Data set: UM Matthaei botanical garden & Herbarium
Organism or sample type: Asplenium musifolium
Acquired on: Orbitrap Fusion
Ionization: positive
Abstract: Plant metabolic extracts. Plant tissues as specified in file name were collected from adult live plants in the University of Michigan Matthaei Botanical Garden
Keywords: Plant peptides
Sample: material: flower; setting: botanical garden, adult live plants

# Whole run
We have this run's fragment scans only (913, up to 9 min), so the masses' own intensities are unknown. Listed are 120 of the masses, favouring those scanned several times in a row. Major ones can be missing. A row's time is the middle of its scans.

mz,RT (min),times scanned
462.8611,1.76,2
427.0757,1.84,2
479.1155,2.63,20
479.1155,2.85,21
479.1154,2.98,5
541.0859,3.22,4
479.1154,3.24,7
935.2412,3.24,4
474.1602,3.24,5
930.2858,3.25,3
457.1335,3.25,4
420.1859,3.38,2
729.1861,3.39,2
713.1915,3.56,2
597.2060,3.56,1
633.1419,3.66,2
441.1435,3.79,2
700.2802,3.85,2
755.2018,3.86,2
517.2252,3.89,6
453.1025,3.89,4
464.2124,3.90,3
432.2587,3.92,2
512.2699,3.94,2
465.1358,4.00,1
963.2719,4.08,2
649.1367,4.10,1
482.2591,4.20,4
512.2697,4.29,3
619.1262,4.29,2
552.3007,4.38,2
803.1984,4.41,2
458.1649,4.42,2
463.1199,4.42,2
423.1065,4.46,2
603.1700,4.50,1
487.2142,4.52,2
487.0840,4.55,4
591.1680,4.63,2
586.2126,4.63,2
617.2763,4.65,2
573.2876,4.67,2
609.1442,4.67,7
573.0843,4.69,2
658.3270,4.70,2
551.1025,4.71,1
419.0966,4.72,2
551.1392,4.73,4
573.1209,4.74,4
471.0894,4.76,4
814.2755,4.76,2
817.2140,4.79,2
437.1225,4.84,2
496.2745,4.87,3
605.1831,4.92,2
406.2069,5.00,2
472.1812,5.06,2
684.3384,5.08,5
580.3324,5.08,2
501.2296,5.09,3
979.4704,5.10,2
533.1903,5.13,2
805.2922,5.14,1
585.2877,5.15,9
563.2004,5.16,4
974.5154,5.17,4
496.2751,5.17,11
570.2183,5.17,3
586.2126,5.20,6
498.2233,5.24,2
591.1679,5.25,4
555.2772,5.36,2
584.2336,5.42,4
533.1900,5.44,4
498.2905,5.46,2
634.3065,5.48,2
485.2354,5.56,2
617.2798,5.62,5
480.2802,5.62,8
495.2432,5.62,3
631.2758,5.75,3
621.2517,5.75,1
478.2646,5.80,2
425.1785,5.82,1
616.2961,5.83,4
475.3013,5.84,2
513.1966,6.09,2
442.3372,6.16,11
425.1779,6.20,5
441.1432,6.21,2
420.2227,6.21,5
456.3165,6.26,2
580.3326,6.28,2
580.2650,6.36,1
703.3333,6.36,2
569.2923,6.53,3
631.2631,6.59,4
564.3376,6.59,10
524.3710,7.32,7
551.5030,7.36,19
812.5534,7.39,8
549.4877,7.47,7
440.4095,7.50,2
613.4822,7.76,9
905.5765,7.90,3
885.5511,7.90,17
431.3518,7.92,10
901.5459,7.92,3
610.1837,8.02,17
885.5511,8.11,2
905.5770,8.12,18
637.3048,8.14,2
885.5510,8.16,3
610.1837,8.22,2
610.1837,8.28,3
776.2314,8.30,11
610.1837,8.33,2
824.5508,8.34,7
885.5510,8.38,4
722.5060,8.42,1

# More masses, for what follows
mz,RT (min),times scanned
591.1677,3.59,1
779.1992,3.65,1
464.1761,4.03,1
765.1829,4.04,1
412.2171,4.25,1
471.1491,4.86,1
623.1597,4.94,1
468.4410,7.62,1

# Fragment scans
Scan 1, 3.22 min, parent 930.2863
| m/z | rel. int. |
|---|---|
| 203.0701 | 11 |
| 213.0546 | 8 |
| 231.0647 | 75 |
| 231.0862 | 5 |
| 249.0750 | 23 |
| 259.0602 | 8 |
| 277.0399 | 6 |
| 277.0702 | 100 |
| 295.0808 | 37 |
Tentatively 15-Demethylplumieride, CC(O)C1=CC2(C=CC3C(C(=O)O)=COC(OC4OC(CO)C(O)C(O)C4O)C32)OC1=O or a related isomer (C20H24O12, [2M+NH4]+). Another ion of the same compound would help confirm this.
Assigned peaks: m/z 295.0808 C14H15O7+; m/z 277.0702 C14H13O6+; m/z 259.0602 C14H11O5+; m/z 249.0750 C13H13O5+; m/z 231.0862 C10H15O6+; m/z 231.0647 C13H11O4+; m/z 213.0546 C13H9O3+; m/z 203.0701 C12H11O3+

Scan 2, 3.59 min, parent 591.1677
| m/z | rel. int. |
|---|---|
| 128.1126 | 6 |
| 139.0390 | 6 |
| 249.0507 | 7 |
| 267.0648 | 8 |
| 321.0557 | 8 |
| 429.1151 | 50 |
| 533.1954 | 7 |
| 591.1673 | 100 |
Tentatively O=C(OCc1ccccc1)c1c(OC2OC(CO)C(O)C(O)C2O)cccc1OC1OC(CO)C(O)C(O)C1O or a related isomer (C26H32O14, [M+Na]+).
Chance of each structure for C26H32O14 [M+Na]+: O=C(OCc1ccccc1)c1c(OC2OC(CO)C(O)C(O)C2O)cccc1OC1OC(CO)C(O)C(O)C1O (0.12); O=C(OCc1ccccc1)c1cccc(OC2OC(CO)C(O)C(O)C2O)c1OC1OC(CO)C(O)C(O)C1O (0.11); none of these (0.77)
Assigned peaks: m/z 591.1673 precursor; m/z 429.1151 C20H22NaO9+; m/z 267.0648 C16H11O4+; m/z 139.0390 C7H7O3+

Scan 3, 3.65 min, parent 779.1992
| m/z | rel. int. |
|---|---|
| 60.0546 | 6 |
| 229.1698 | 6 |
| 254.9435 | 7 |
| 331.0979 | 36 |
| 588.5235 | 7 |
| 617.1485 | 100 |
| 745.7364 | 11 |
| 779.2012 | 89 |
Tentatively CC1OC(Oc2cc(O)c3c(=O)c(OC4OC(CO)C(O)C(O)C4O)c(-c4ccc(O)cc4)oc3c2)C(O)C(O)C1OC1OC(CO)C(O)C(O)C1O or a related isomer (C33H40O20, [M+Na]+). Class: Flavonoids.
Chance of each structure for C33H40O20 [M+Na]+: CC1OC(Oc2cc(O)c3c(=O)c(OC4OC(CO)C(O)C(O)C4O)c(-c4ccc(O)cc4)oc3c2)C(O)C(O)C1OC1OC(CO)C(O)C(O)C1O (0.09); O=c1c(OC2OC(CCC3OC(O)C(O)C(O)C3O)C(O)C(O)C2OC2OC(CO)C(O)C(O)C2O)c(-c2ccc(O)cc2)oc2cc(O)cc(O)c12 (0.08); CC1OC(C(O)C2OC(Oc3c(-c4ccc(O)cc4)oc4cc(O)cc(O)c4c3=O)C(O)C(O)C2OC2OC(CO)C(O)C(O)C2O)C(O)C(O)C1O (0.05); CC1OC(Oc2cc(O)c3c(=O)c(OC4OC(CO)C(O)C(O)C4O)c(-c4ccc(O)cc4)oc3c2)C(OC2OC(CO)C(O)C(O)C2O)C(O)C1O (in silico) (0.04); none of these (0.74)
Assigned peaks: m/z 779.2012 precursor; m/z 617.1485 C27H30NaO15+; m/z 331.0979 C21H15O4+

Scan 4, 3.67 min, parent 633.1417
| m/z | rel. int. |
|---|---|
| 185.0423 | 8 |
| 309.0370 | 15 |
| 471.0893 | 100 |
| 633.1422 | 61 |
Likely kaempferol 3,7-di-O-glucoside, O=c1c(OC2OC(CO)C(O)C(O)C2O)c(-c2ccc(O)cc2)oc2cc(OC3OC(CO)C(O)C(O)C3O)cc(O)c12 or a close isomer (C27H30O16, [M+Na]+). Class: Flavonoids.
Chance of each structure for C27H30O16 [M+Na]+: kaempferol 3,7-di-O-glucoside, O=c1c(OC2OC(CO)C(O)C(O)C2O)c(-c2ccc(O)cc2)oc2cc(OC3OC(CO)C(O)C(O)C3O)cc(O)c12 (0.16); Cyanidin-3,5-di-O-glucoside, [O-]c1cc(-c2[o+]c3cc(O)cc(OC4OC(CO)C(O)C(O)C4O)c3cc2OC2OC(CO)C(O)C(O)C2O)ccc1O (0.10); none of these (0.74)
Assigned peaks: m/z 633.1422 precursor; m/z 471.0893 C21H20NaO11+; m/z 309.0370 C15H10NaO6+; m/z 185.0423 C6H10NaO5+

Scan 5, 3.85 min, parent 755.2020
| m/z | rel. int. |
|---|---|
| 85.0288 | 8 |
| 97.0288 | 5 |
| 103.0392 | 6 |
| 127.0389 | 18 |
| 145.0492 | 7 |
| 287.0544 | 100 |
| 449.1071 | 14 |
[M+H]+ of C33H38O20: CC(O)(CC(=O)O)CC(=O)OCC1OC(Oc2c(-c3ccc(O)cc3)oc3cc(OC4OC(CO)C(O)C(O)C4O)cc(O)c3c2=O)C(O)C(O)C1O, or an isomer much like it.
Assigned peaks: m/z 449.1071 C21H21O11+; m/z 287.0544 C15H11O6+; m/z 145.0492 C6H9O4+; m/z 127.0389 C6H7O3+; m/z 103.0392 C4H7O3+; m/z 97.0288 C5H5O2+; m/z 85.0288 C4H5O2+

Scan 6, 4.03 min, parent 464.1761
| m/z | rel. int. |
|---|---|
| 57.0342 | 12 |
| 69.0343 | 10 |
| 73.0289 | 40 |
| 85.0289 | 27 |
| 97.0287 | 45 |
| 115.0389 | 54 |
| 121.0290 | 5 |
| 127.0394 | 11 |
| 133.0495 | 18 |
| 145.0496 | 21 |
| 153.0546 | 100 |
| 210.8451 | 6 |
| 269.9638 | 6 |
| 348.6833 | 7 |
C19H26O12, seen as [M+NH4]+. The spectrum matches Gaultherin, COC(=O)c1ccccc1OC1OC(COC2OCC(O)C(O)C2O)C(O)C(O)C1O (MSI level 2). Regioisomers cannot be ruled out by MS2.
Assigned peaks: m/z 153.0546 C8H9O3+; m/z 145.0496 C6H9O4+; m/z 133.0495 C5H9O4+; m/z 127.0394 C6H7O3+; m/z 121.0290 C7H5O2+; m/z 115.0389 C5H7O3+; m/z 97.0287 C5H5O2+; m/z 85.0289 C4H5O2+; m/z 73.0289 C3H5O2+; m/z 69.0343 C4H5O+; m/z 57.0342 C3H5O+

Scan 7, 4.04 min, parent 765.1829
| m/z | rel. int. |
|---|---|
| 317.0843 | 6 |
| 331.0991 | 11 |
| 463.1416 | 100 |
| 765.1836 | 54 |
[M+Na]+ of C32H38O20: quercetin 3-(2G-xylosylrutinoside), CC1OC(OCC2OC(Oc3c(-c4ccc(O)c(O)c4)oc4cc(O)cc(O)c4c3=O)C(OC3OCC(O)C(O)C3O)C(O)C2O)C(O)C(O)C1O, or an isomer much like it. Class: Flavonoids.
Chance of each structure for C32H38O20 [M+Na]+: quercetin 3-(2G-xylosylrutinoside), CC1OC(OCC2OC(Oc3c(-c4ccc(O)c(O)c4)oc4cc(O)cc(O)c4c3=O)C(OC3OCC(O)C(O)C3O)C(O)C2O)C(O)C(O)C1O (0.08); CC1OC(OCC2OC(Oc3c(-c4ccc(O)c(O)c4)oc4cc(O)cc(O)c4c3=O)C(OC3OCC(O)(CO)C3O)C(O)C2O)C(O)C(O)C1O (0.07); Helicianeoide B, CC1OC(Oc2c(-c3ccc(O)c(O)c3)oc3cc(O)cc(O)c3c2=O)C(OC2OC(COC3OCC(O)C(O)C3O)C(O)C(O)C2O)C(O)C1O (0.04); CC1OC(OCC2OC(Oc3c(-c4ccc(O)c(O)c4)oc4cc(O)cc(O)c4c3=O)C(O)C(OC3OCC(O)C(O)C3O)C2O)C(O)C(O)C1O (0.03); none of these (0.78)
Assigned peaks: m/z 765.1836 precursor; m/z 331.0991 C12H20NaO9+; m/z 317.0843 C11H18NaO9+

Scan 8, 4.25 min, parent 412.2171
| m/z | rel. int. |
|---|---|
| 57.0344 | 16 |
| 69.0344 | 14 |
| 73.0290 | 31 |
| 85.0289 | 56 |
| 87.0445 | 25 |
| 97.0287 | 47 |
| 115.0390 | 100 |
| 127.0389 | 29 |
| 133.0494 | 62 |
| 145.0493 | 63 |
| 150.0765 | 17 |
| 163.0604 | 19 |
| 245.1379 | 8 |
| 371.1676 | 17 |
Tentatively CC(C)=CCCOC1OC(COC2OCC(O)(CO)C2O)C(O)C(O)C1O or a related isomer (C17H30O10, [M+NH4]+). Class: Fatty Acyls.
Assigned peaks: m/z 245.1379 C12H21O5+; m/z 163.0604 C6H11O5+; m/z 150.0765 C5H12NO4+; m/z 145.0493 C6H9O4+; m/z 133.0494 C5H9O4+; m/z 127.0389 C6H7O3+; m/z 115.0390 C5H7O3+; m/z 97.0287 C5H5O2+; m/z 87.0445 C4H7O2+; m/z 85.0289 C4H5O2+; m/z 73.0290 C3H5O2+; m/z 69.0344 C4H5O+; m/z 57.0344 C3H5O+

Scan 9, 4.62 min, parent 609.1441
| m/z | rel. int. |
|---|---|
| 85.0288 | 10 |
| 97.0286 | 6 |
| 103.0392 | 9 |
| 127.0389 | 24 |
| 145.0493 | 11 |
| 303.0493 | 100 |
Tentatively CC(O)(CC(=O)O)CC(=O)OCC1OC(Oc2c(-c3ccc(O)c(O)c3)oc3cc(O)cc(O)c3c2=O)C(O)C(O)C1O or a related isomer (C27H28O16, [M+H]+).
Chance of each structure for C27H28O16 [M+H]+: CC(O)(CC(=O)O)CC(=O)OCC1OC(Oc2c(-c3ccc(O)c(O)c3)oc3cc(O)cc(O)c3c2=O)C(O)C(O)C1O (0.34); none of these (0.66)
Assigned peaks: m/z 303.0493 C15H11O7+; m/z 145.0493 C6H9O4+; m/z 127.0389 C6H7O3+; m/z 103.0392 C4H7O3+; m/z 97.0286 C5H5O2+; m/z 85.0288 C4H5O2+

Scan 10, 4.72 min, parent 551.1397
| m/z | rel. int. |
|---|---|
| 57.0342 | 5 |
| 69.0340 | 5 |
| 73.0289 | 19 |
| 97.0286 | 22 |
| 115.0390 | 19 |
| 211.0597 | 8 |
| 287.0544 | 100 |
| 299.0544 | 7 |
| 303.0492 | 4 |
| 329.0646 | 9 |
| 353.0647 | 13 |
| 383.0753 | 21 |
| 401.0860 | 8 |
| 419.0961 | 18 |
Tentatively O=c1c(OC2OC(CO)C(O)C2OC2OCC(O)C(O)C2O)c(-c2ccc(O)cc2)oc2cc(O)cc(O)c12 or a related isomer (C25H26O14, [M+H]+). Class: Flavonoids.
Chance of each structure for C25H26O14 [M+H]+: O=c1c(OC2OC(CO)C(O)C2OC2OCC(O)C(O)C2O)c(-c2ccc(O)cc2)oc2cc(O)cc(O)c12 (0.15); O=c1c(OC2OCC(O)C(O)C2OC2OCC(O)C(O)C2O)c(-c2ccc(O)cc2)oc2cc(O)cc(O)c12 (0.04); none of these (0.81)
Assigned peaks: m/z 419.0961 C20H19O10+; m/z 401.0860 C20H17O9+; m/z 383.0753 C20H15O8+; m/z 353.0647 C19H13O7+; m/z 329.0646 C17H13O7+; m/z 303.0492 C15H11O7+; m/z 299.0544 C16H11O6+; m/z 287.0544 C15H11O6+; m/z 211.0597 C10H11O5+; m/z 115.0390 C5H7O3+; m/z 97.0286 C5H5O2+; m/z 73.0289 C3H5O2+; m/z 69.0340 C4H5O+; m/z 57.0342 C3H5O+

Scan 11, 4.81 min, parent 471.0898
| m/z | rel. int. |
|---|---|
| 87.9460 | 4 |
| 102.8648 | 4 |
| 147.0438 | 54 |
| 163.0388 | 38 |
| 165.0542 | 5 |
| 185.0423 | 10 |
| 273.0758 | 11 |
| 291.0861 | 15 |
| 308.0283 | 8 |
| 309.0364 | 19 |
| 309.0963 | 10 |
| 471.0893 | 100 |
[M+Na]+ of C21H20O11: Kaempferol-3-O-glucoside, O=c1c(OC2OC(CO)C(O)C(O)C2O)c(-c2ccc(O)cc2)oc2cc(O)cc(O)c12, or an isomer much like it. Class: Flavonoids.
Assigned peaks: m/z 471.0893 precursor; m/z 309.0364 C15H10NaO6+; m/z 308.0283 C15H9NaO6+•; m/z 291.0861 C15H15O6+; m/z 273.0758 C15H13O5+; m/z 185.0423 C6H10NaO5+; m/z 165.0542 C9H9O3+; m/z 163.0388 C9H7O3+; m/z 147.0438 C9H7O2+

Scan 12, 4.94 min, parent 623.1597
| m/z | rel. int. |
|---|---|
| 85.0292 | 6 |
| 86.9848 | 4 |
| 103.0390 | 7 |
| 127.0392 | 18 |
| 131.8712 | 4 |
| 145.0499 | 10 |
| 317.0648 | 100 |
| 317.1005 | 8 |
Tentatively COc1cc(-c2oc3cc(O)cc(O)c3c(=O)c2OC2OC(COC(=O)CC(C)(O)CC(=O)O)C(O)C(O)C2O)ccc1O or a related isomer (C28H30O16, [M+H]+).
Chance of each structure for C28H30O16 [M+H]+: COc1cc(-c2oc3cc(O)cc(O)c3c(=O)c2OC2OC(COC(=O)CC(C)(O)CC(=O)O)C(O)C(O)C2O)ccc1O (0.19); none of these (0.81)
Assigned peaks: m/z 317.0648 C16H13O7+; m/z 145.0499 C6H9O4+; m/z 127.0392 C6H7O3+; m/z 103.0390 C4H7O3+; m/z 85.0292 C4H5O2+

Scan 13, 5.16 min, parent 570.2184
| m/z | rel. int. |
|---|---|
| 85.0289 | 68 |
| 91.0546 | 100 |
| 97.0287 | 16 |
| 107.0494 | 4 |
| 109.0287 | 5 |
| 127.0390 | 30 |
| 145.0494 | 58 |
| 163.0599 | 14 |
Tentatively O=C(OCc1ccccc1)c1ccccc1OC1OC(COC2OC(CO)C(O)C(O)C2O)C(O)C(O)C1O or a related isomer (C26H32O13, [M+NH4]+).
Chance of each structure for C26H32O13 [M+NH4]+: O=C(OCc1ccccc1)c1ccccc1OC1OC(COC2OC(CO)C(O)C(O)C2O)C(O)C(O)C1O (0.18); none of these (0.82)
Assigned peaks: m/z 163.0599 C6H11O5+; m/z 145.0494 C6H9O4+; m/z 127.0390 C6H7O3+; m/z 109.0287 C6H5O2+; m/z 107.0494 C7H7O+; m/z 97.0287 C5H5O2+; m/z 91.0546 C7H7+; m/z 85.0289 C4H5O2+

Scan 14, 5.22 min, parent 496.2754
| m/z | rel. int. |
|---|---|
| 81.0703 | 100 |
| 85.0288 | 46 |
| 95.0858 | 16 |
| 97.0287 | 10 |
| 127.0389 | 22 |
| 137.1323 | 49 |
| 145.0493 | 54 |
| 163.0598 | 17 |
Tentatively Jasminoside N, CC(C)=CCCC(C)=CCOC1OC(COC2OC(CO)C(O)C(O)C2O)C(O)C(O)C1O or a related isomer (C22H38O11, [M+NH4]+). Class: Prenol lipids.
Chance of each structure for C22H38O11 [M+NH4]+: Jasminoside N, CC(C)=CCCC(C)=CCOC1OC(COC2OC(CO)C(O)C(O)C2O)C(O)C(O)C1O (0.12); C=CC(C)(CCC=C(C)C)OC1OC(CO)C(OC2OC(CO)C(O)C(O)C2O)C(O)C1O (0.09); CC(C)=CCCC(C)=CCOC1OC(CO)C(OC2OC(CO)C(O)C(O)C2O)C(O)C1O (0.06); C=CC(C)(CCC=C(C)C)OC1OC(COC2OC(CO)C(O)C(O)C2O)C(O)C(O)C1O (in silico) (0.03); none of these (0.70)
Assigned peaks: m/z 163.0598 C6H11O5+; m/z 145.0493 C6H9O4+; m/z 137.1323 C10H17+; m/z 127.0389 C6H7O3+; m/z 97.0287 C5H5O2+; m/z 95.0858 C7H11+; m/z 85.0288 C4H5O2+; m/z 81.0703 C6H9+

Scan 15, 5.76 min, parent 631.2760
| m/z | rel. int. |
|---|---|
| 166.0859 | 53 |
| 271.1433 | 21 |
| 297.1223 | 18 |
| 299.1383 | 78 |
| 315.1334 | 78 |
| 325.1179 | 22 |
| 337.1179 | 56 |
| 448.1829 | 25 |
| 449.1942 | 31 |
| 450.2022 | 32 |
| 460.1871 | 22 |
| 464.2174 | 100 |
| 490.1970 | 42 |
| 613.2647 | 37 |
Tentatively Brassica napus non-fluorescent chlorophyll catabolite 3, C=CC1=C(C)C(Cc2[nH]c(C3c4[nH]c(Cc5[nH]c(C=O)c(C)c5CCO)c(C)c4C(=O)C3C(=O)O)c(CCC(=O)O)c2C)NC1=O or a related isomer (C34H38N4O8, [M+H]+). Class: Tetrapyrroles and derivatives.
Chance of each structure for C34H38N4O8 [M+H]+: Brassica napus non-fluorescent chlorophyll catabolite 3, C=CC1=C(C)C(Cc2[nH]c(C3c4[nH]c(Cc5[nH]c(C=O)c(C)c5CCO)c(C)c4C(=O)C3C(=O)O)c(CCC(=O)O)c2C)NC1=O (0.42); none of these (0.58)
Assigned peaks: m/z 613.2647 C34H37N4O7+; m/z 490.1970 C27H28N3O6+; m/z 464.2174 C26H30N3O5+; m/z 460.1871 C26H26N3O5+; m/z 450.2022 C25H28N3O5+; m/z 448.1829 C22H28N2O8+•; m/z 337.1179 C19H17N2O4+; m/z 325.1179 C18H17N2O4+; m/z 315.1334 C17H19N2O4+; m/z 299.1383 C17H19N2O3+; m/z 297.1223 C17H17N2O3+; m/z 271.1433 C16H19N2O2+; m/z 166.0859 C9H12NO2+

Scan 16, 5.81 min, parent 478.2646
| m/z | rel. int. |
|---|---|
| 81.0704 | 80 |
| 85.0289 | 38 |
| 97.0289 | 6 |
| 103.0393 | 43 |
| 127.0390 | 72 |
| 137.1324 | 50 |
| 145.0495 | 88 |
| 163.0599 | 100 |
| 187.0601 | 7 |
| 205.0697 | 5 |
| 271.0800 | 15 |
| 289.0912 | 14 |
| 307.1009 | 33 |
Tentatively C=CC(C)(CCC=C(C)C)OC1OC(COC(=O)CC(C)(O)CC(=O)O)C(O)C(O)C1O or a related isomer (C22H36O10, [M+NH4]+). Class: Saccharolipids.
Chance of each structure for C22H36O10 [M+NH4]+: C=CC(C)(CCC=C(C)C)OC1OC(COC(=O)CC(C)(O)CC(=O)O)C(O)C(O)C1O (0.37); CC(C)=CCCC(C)=CCOC1OC(COC(=O)CC(C)(O)CC(=O)O)C(O)C(O)C1O (in silico) (0.03); none of these (0.60)
Assigned peaks: m/z 289.0912 C12H17O8+; m/z 187.0601 C8H11O5+; m/z 163.0599 C6H11O5+; m/z 145.0495 C6H9O4+; m/z 137.1324 C10H17+; m/z 127.0390 C6H7O3+; m/z 103.0393 C4H7O3+; m/z 97.0289 C5H5O2+; m/z 85.0289 C4H5O2+; m/z 81.0704 C6H9+

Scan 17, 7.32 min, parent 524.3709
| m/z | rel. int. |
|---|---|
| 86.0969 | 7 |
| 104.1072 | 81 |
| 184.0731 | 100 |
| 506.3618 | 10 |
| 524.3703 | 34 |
Level 3: LPC 18:0 | C26H54NO7P | [M+H]+. Branching and the place of the chain on the backbone are not determined.
Assigned peaks: m/z 524.3703 precursor; m/z 506.3618 C26H53NO6P+; m/z 184.0731 C5H15NO4P+; m/z 104.1072 C5H14NO+; m/z 86.0969 C5H12N+

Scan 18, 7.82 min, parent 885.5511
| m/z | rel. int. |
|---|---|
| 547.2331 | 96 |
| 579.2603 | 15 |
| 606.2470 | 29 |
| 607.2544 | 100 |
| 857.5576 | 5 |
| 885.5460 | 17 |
Tentatively Pheophytin-b, C=Cc1c(C)c2cc3nc(c4c5[nH]c(cc6nc(cc1[nH]2)C(C=O)=C6CC)c(C)c5C(=O)C4C(=O)OC)C(CCC(=O)OCC=C(C)CCCC(C)CCCC(C)CCCC(C)C)C3C or a related isomer (C55H72N4O6, [M+H]+).
Assigned peaks: m/z 885.5460 precursor; m/z 857.5576 C54H73N4O5+; m/z 607.2544 C35H35N4O6+; m/z 606.2470 C35H34N4O6+•; m/z 579.2603 C34H35N4O5+; m/z 547.2331 C33H31N4O4+

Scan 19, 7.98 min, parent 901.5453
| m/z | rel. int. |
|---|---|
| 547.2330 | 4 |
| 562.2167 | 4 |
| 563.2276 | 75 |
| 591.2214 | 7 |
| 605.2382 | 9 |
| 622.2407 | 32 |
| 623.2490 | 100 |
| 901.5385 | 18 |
Tentatively C=CC1=C(C)C2=NC1=CC1=NC(=C(CC)C1=CO)C=c1[nH]c3c(c1C)C(=O)C(O)(C(=O)OC)C=3C1=NC(=C2)C(C)C1CCC(=O)OCC=C(C)CCCC(C)CCCC(C)CCCC(C)C or a related isomer (C55H72N4O7, [M+H]+).
Assigned peaks: m/z 901.5385 precursor; m/z 623.2490 C35H35N4O7+; m/z 622.2407 C35H34N4O7+•; m/z 605.2382 C35H33N4O6+; m/z 563.2276 C33H31N4O5+; m/z 547.2330 C33H31N4O4+

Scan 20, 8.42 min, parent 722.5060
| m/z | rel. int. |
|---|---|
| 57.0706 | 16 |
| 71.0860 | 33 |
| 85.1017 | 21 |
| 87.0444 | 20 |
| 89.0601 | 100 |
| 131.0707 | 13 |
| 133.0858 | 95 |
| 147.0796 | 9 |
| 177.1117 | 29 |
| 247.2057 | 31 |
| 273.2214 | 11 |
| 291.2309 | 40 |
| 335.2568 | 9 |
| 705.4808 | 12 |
Tentatively CCCCCCCCCc1ccc(OCCOCCOCCOCCOCCOCCOCCOCCOCCOCCOCCO)cc1 or a related isomer (C37H68O12, [M+NH4]+). Class: Phenol ethers.
Chance of each structure for C37H68O12 [M+NH4]+: CCCCCCCCCc1ccc(OCCOCCOCCOCCOCCOCCOCCOCCOCCOCCOCCO)cc1 (0.37); CCCCCCC(C)(C)c1ccc(OCCOCCOCCOCCOCCOCCOCCOCCOCCOCCOCCO)cc1 (0.11); CCC(C)CCC(CC)c1ccc(OCCOCCOCCOCCOCCOCCOCCOCCOCCOCCOCCO)cc1 (0.06); none of these (0.46)
Assigned peaks: m/z 705.4808 C37H69O12+; m/z 335.2568 C21H35O3+; m/z 291.2309 C19H31O2+; m/z 273.2214 C19H29O+; m/z 247.2057 C17H27O+; m/z 177.1117 C8H17O4+; m/z 133.0858 C6H13O3+; m/z 131.0707 C6H11O3+; m/z 89.0601 C4H9O2+; m/z 87.0444 C4H7O2+; m/z 85.1017 C6H13+; m/z 71.0860 C5H11+; m/z 57.0706 C4H9+

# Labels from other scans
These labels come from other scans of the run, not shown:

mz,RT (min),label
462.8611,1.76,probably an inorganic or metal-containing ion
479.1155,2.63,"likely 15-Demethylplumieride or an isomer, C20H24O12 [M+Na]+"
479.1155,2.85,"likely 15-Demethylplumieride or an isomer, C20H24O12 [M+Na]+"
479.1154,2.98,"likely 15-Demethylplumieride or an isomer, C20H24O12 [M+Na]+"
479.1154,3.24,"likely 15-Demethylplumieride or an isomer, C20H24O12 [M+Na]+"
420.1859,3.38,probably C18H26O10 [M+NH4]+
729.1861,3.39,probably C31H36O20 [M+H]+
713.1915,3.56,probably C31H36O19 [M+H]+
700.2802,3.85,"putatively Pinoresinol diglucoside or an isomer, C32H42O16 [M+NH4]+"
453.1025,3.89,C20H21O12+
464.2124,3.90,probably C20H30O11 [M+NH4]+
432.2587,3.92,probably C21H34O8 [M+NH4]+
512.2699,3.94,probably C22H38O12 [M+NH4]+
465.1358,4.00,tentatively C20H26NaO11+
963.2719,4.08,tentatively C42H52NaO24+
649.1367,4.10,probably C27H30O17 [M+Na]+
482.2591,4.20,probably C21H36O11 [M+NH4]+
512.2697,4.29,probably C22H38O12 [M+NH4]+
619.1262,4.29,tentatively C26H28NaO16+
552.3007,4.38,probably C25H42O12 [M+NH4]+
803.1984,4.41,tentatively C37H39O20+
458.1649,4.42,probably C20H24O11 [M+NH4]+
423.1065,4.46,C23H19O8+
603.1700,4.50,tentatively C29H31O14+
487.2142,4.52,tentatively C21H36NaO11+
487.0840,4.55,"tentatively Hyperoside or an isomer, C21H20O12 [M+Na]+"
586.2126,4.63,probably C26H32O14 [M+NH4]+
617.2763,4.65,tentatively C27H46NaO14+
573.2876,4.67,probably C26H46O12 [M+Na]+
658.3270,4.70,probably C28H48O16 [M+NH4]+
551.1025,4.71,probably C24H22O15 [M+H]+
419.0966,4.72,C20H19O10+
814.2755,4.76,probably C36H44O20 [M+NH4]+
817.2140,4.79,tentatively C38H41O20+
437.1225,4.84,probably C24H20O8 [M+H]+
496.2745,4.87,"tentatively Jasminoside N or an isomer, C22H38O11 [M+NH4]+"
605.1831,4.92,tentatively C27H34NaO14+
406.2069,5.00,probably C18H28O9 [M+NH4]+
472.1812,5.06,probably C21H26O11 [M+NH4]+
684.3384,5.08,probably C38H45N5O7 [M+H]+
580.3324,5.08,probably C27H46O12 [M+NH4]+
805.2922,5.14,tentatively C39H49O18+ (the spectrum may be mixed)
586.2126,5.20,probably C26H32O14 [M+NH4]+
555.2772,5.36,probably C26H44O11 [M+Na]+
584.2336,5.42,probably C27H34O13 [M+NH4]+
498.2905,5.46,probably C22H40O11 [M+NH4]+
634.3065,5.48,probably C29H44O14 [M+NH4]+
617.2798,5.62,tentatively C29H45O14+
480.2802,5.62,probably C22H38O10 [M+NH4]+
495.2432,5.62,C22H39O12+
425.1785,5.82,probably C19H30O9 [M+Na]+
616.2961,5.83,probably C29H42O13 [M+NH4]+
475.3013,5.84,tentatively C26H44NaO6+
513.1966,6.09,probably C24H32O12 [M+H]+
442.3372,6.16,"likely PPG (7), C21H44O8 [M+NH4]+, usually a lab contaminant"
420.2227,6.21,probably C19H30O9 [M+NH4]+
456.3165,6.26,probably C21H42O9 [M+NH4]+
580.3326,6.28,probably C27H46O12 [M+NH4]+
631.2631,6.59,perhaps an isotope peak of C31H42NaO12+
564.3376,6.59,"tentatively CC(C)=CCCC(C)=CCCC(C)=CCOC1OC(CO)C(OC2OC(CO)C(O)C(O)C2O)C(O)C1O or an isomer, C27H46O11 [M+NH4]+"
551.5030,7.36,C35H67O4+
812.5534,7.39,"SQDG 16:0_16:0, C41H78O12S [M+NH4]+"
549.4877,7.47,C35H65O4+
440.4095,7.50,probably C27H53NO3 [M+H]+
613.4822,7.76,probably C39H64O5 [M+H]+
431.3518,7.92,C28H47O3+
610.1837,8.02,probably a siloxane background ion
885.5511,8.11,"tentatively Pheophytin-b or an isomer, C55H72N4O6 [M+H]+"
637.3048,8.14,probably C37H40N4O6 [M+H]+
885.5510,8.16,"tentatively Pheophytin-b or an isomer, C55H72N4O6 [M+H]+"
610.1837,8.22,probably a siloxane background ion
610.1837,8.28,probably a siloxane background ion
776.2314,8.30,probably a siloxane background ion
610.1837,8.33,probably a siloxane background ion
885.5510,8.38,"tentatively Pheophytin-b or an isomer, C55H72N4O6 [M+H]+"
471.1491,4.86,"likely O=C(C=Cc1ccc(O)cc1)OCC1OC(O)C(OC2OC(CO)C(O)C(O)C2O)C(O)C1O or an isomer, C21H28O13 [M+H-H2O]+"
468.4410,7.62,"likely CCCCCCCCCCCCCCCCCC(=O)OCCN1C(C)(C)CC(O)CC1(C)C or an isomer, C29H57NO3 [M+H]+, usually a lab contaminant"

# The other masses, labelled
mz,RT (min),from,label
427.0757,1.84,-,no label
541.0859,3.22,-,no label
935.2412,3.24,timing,probably [2M+Na]+ of the molecule that gives 479.1154 (likely 15-Demethylplumieride or an isomer)
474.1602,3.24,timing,probably [M+NH4]+ of the molecule that gives 479.1154 (likely 15-Demethylplumieride or an isomer)
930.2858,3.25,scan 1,"tentatively 15-Demethylplumieride or an isomer, C20H24O12 [2M+NH4]+"
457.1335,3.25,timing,probably [M+H]+ of the molecule that gives 479.1154 (likely 15-Demethylplumieride or an isomer)
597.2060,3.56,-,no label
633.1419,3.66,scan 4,"likely kaempferol 3,7-di-O-glucoside or an isomer, C27H30O16 [M+Na]+"
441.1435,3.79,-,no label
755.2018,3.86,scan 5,"CC(O)(CC(=O)O)CC(=O)OCC1OC(Oc2c(-c3ccc(O)cc3)oc3cc(OC4OC(CO)C(O)C(O)C4O)cc(O)c3c2=O)C(O)C(O)C1O or an isomer, C33H38O20 [M+H]+"
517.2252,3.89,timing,probably [M+Na]+ of the molecule that gives 512.2699 (C22H38O12)
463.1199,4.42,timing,probably [M+Na]+ of the molecule that gives 458.1649 (C20H24O11)
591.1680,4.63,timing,probably [M+Na]+ of the molecule that gives 586.2126 (C26H32O14)
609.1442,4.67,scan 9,"tentatively CC(O)(CC(=O)O)CC(=O)OCC1OC(Oc2c(-c3ccc(O)c(O)c3)oc3cc(O)cc(O)c3c2=O)C(O)C(O)C1O or an isomer, C27H28O16 [M+H]+"
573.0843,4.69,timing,probably [M+Na]+ of the molecule that gives 551.1025 (C24H22O15)
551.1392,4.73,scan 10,"tentatively O=c1c(OC2OC(CO)C(O)C2OC2OCC(O)C(O)C2O)c(-c2ccc(O)cc2)oc2cc(O)cc(O)c12 or an isomer, C25H26O14 [M+H]+"
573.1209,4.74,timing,probably [M+Na]+ of the molecule that gives 551.1392 (C25H26O14)
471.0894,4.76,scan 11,"Kaempferol-3-O-glucoside or an isomer, C21H20O11 [M+Na]+"
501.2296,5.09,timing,probably [M+Na]+ of the molecule that gives 496.2751 (tentatively Jasminoside N or an isomer)
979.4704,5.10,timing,probably [2M+Na]+ of the molecule that gives 496.2751 (tentatively Jasminoside N or an isomer)
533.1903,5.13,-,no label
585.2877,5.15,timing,probably [M+Na]+ of the molecule that gives 580.3324 (C27H46O12)
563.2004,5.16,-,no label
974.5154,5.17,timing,probably [2M+NH4]+ of the molecule that gives 496.2751 (tentatively Jasminoside N or an isomer)
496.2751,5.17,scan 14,"tentatively Jasminoside N or an isomer, C22H38O11 [M+NH4]+"
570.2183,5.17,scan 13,"tentatively O=C(OCc1ccccc1)c1ccccc1OC1OC(COC2OC(CO)C(O)C(O)C2O)C(O)C(O)C1O or an isomer, C26H32O13 [M+NH4]+"
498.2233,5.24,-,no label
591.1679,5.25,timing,probably [M+Na]+ of the molecule that gives 586.2126 (C26H32O14)
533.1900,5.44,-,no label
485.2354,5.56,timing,probably [M+Na]+ of the molecule that gives 480.2802 (C22H38O10)
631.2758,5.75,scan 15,"tentatively Brassica napus non-fluorescent chlorophyll catabolite 3 or an isomer, C34H38N4O8 [M+H]+"
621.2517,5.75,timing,probably [M+Na]+ of the molecule that gives 616.2961 (C29H42O13)
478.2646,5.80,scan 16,"tentatively C=CC(C)(CCC=C(C)C)OC1OC(COC(=O)CC(C)(O)CC(=O)O)C(O)C(O)C1O or an isomer, C22H36O10 [M+NH4]+"
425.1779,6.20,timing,probably [M+Na]+ of the molecule that gives 420.2227 (C19H30O9)
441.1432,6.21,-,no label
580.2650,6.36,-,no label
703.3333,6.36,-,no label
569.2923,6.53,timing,probably [M+Na]+ of the molecule that gives 564.3376 (C27H46O11)
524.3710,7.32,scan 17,"LPC 18:0, C26H54NO7P [M+H]+"
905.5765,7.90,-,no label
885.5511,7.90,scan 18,"tentatively Pheophytin-b or an isomer, C55H72N4O6 [M+H]+"
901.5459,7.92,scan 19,"tentatively C=CC1=C(C)C2=NC1=CC1=NC(=C(CC)C1=CO)C=c1[nH]c3c(c1C)C(=O)C(O)(C(=O)OC)C=3C1=NC(=C2)C(C)C1CCC(=O)OCC=C(C)CCCC(C)CCCC(C)CCCC(C)C or an isomer, C55H72N4O7 [M+H]+"
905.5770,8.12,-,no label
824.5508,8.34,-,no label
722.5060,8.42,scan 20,"tentatively CCCCCCCCCc1ccc(OCCOCCOCCOCCOCCOCCOCCOCCOCCOCCOCCO)cc1 or an isomer, C37H68O12 [M+NH4]+, usually a lab contaminant"
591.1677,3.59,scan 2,"tentatively O=C(OCc1ccccc1)c1c(OC2OC(CO)C(O)C(O)C2O)cccc1OC1OC(CO)C(O)C(O)C1O or an isomer, C26H32O14 [M+Na]+"
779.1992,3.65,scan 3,"tentatively CC1OC(Oc2cc(O)c3c(=O)c(OC4OC(CO)C(O)C(O)C4O)c(-c4ccc(O)cc4)oc3c2)C(O)C(O)C1OC1OC(CO)C(O)C(O)C1O or an isomer, C33H40O20 [M+Na]+"
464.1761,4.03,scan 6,"putatively Gaultherin or an isomer, C19H26O12 [M+NH4]+"
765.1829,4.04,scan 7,"quercetin 3-(2G-xylosylrutinoside) or an isomer, C32H38O20 [M+Na]+"
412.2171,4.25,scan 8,"tentatively CC(C)=CCCOC1OC(COC2OCC(O)(CO)C2O)C(O)C(O)C1O or an isomer, C17H30O10 [M+NH4]+"
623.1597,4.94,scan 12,"tentatively COc1cc(-c2oc3cc(O)cc(O)c3c(=O)c2OC2OC(COC(=O)CC(C)(O)CC(=O)O)C(O)C(O)C2O)ccc1O or an isomer, C28H30O16 [M+H]+"

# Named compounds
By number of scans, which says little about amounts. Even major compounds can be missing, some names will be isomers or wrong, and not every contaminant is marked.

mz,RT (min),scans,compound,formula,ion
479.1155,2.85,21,likely 15-Demethylplumieride or an isomer,C20H24O12,[M+Na]+
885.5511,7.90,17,tentatively Pheophytin-b or an isomer,C55H72N4O6,[M+H]+
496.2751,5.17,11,tentatively Jasminoside N or an isomer,C22H38O11,[M+NH4]+
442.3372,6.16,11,"likely PPG (7), usually a lab contaminant",C21H44O8,[M+NH4]+
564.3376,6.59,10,tentatively CC(C)=CCCC(C)=CCCC(C)=CCOC1OC(CO)C(OC2OC(CO)C(O)C(O)C2O)C(O)C1O or an isomer,C27H46O11,[M+NH4]+
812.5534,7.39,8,SQDG 16:0_16:0,C41H78O12S,[M+NH4]+
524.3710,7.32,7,LPC 18:0,C26H54NO7P,[M+H]+
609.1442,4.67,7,tentatively CC(O)(CC(=O)O)CC(=O)OCC1OC(Oc2c(-c3ccc(O)c(O)c3)oc3cc(O)cc(O)c3c2=O)C(O)C(O)C1O or an isomer,C27H28O16,[M+H]+
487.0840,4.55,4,tentatively Hyperoside or an isomer,C21H20O12,[M+Na]+
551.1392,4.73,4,tentatively O=c1c(OC2OC(CO)C(O)C2OC2OCC(O)C(O)C2O)c(-c2ccc(O)cc2)oc2cc(O)cc(O)c12 or an isomer,C25H26O14,[M+H]+
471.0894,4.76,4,Kaempferol-3-O-glucoside or an isomer,C21H20O11,[M+Na]+
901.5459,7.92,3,tentatively C=CC1=C(C)C2=NC1=CC1=NC(=C(CC)C1=CO)C=c1[nH]c3c(c1C)C(=O)C(O)(C(=O)OC)C=3C1=NC(=C2)C(C)C1CCC(=O)OCC=C(C)CCCC(C)CCCC(C)CCCC(C)C or an isomer,C55H72N4O7,[M+H]+
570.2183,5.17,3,tentatively O=C(OCc1ccccc1)c1ccccc1OC1OC(COC2OC(CO)C(O)C(O)C2O)C(O)C(O)C1O or an isomer,C26H32O13,[M+NH4]+
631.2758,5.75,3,tentatively Brassica napus non-fluorescent chlorophyll catabolite 3 or an isomer,C34H38N4O8,[M+H]+
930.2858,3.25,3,tentatively 15-Demethylplumieride or an isomer,C20H24O12,[2M+NH4]+
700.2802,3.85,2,putatively Pinoresinol diglucoside or an isomer,C32H42O16,[M+NH4]+
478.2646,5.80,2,tentatively C=CC(C)(CCC=C(C)C)OC1OC(COC(=O)CC(C)(O)CC(=O)O)C(O)C(O)C1O or an isomer,C22H36O10,[M+NH4]+
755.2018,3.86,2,CC(O)(CC(=O)O)CC(=O)OCC1OC(Oc2c(-c3ccc(O)cc3)oc3cc(OC4OC(CO)C(O)C(O)C4O)cc(O)c3c2=O)C(O)C(O)C1O or an isomer,C33H38O20,[M+H]+
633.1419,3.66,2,"likely kaempferol 3,7-di-O-glucoside or an isomer",C27H30O16,[M+Na]+
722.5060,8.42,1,"tentatively CCCCCCCCCc1ccc(OCCOCCOCCOCCOCCOCCOCCOCCOCCOCCOCCO)cc1 or an isomer, usually a lab contaminant",C37H68O12,[M+NH4]+
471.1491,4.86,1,likely O=C(C=Cc1ccc(O)cc1)OCC1OC(O)C(OC2OC(CO)C(O)C(O)C2O)C(O)C1O or an isomer,C21H28O13,[M+H-H2O]+
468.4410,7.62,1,"likely CCCCCCCCCCCCCCCCCC(=O)OCCN1C(C)(C)CC(O)CC1(C)C or an isomer, usually a lab contaminant",C29H57NO3,[M+H]+
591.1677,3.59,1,tentatively O=C(OCc1ccccc1)c1c(OC2OC(CO)C(O)C(O)C2O)cccc1OC1OC(CO)C(O)C(O)C1O or an isomer,C26H32O14,[M+Na]+
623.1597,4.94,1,tentatively COc1cc(-c2oc3cc(O)cc(O)c3c(=O)c2OC2OC(COC(=O)CC(C)(O)CC(=O)O)C(O)C(O)C2O)ccc1O or an isomer,C28H30O16,[M+H]+
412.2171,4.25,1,tentatively CC(C)=CCCOC1OC(COC2OCC(O)(CO)C2O)C(O)C(O)C1O or an isomer,C17H30O10,[M+NH4]+
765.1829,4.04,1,quercetin 3-(2G-xylosylrutinoside) or an isomer,C32H38O20,[M+Na]+
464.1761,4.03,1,putatively Gaultherin or an isomer,C19H26O12,[M+NH4]+
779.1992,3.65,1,tentatively CC1OC(Oc2cc(O)c3c(=O)c(OC4OC(CO)C(O)C(O)C4O)c(-c4ccc(O)cc4)oc3c2)C(O)C(O)C1OC1OC(CO)C(O)C(O)C1O or an isomer,C33H40O20,[M+Na]+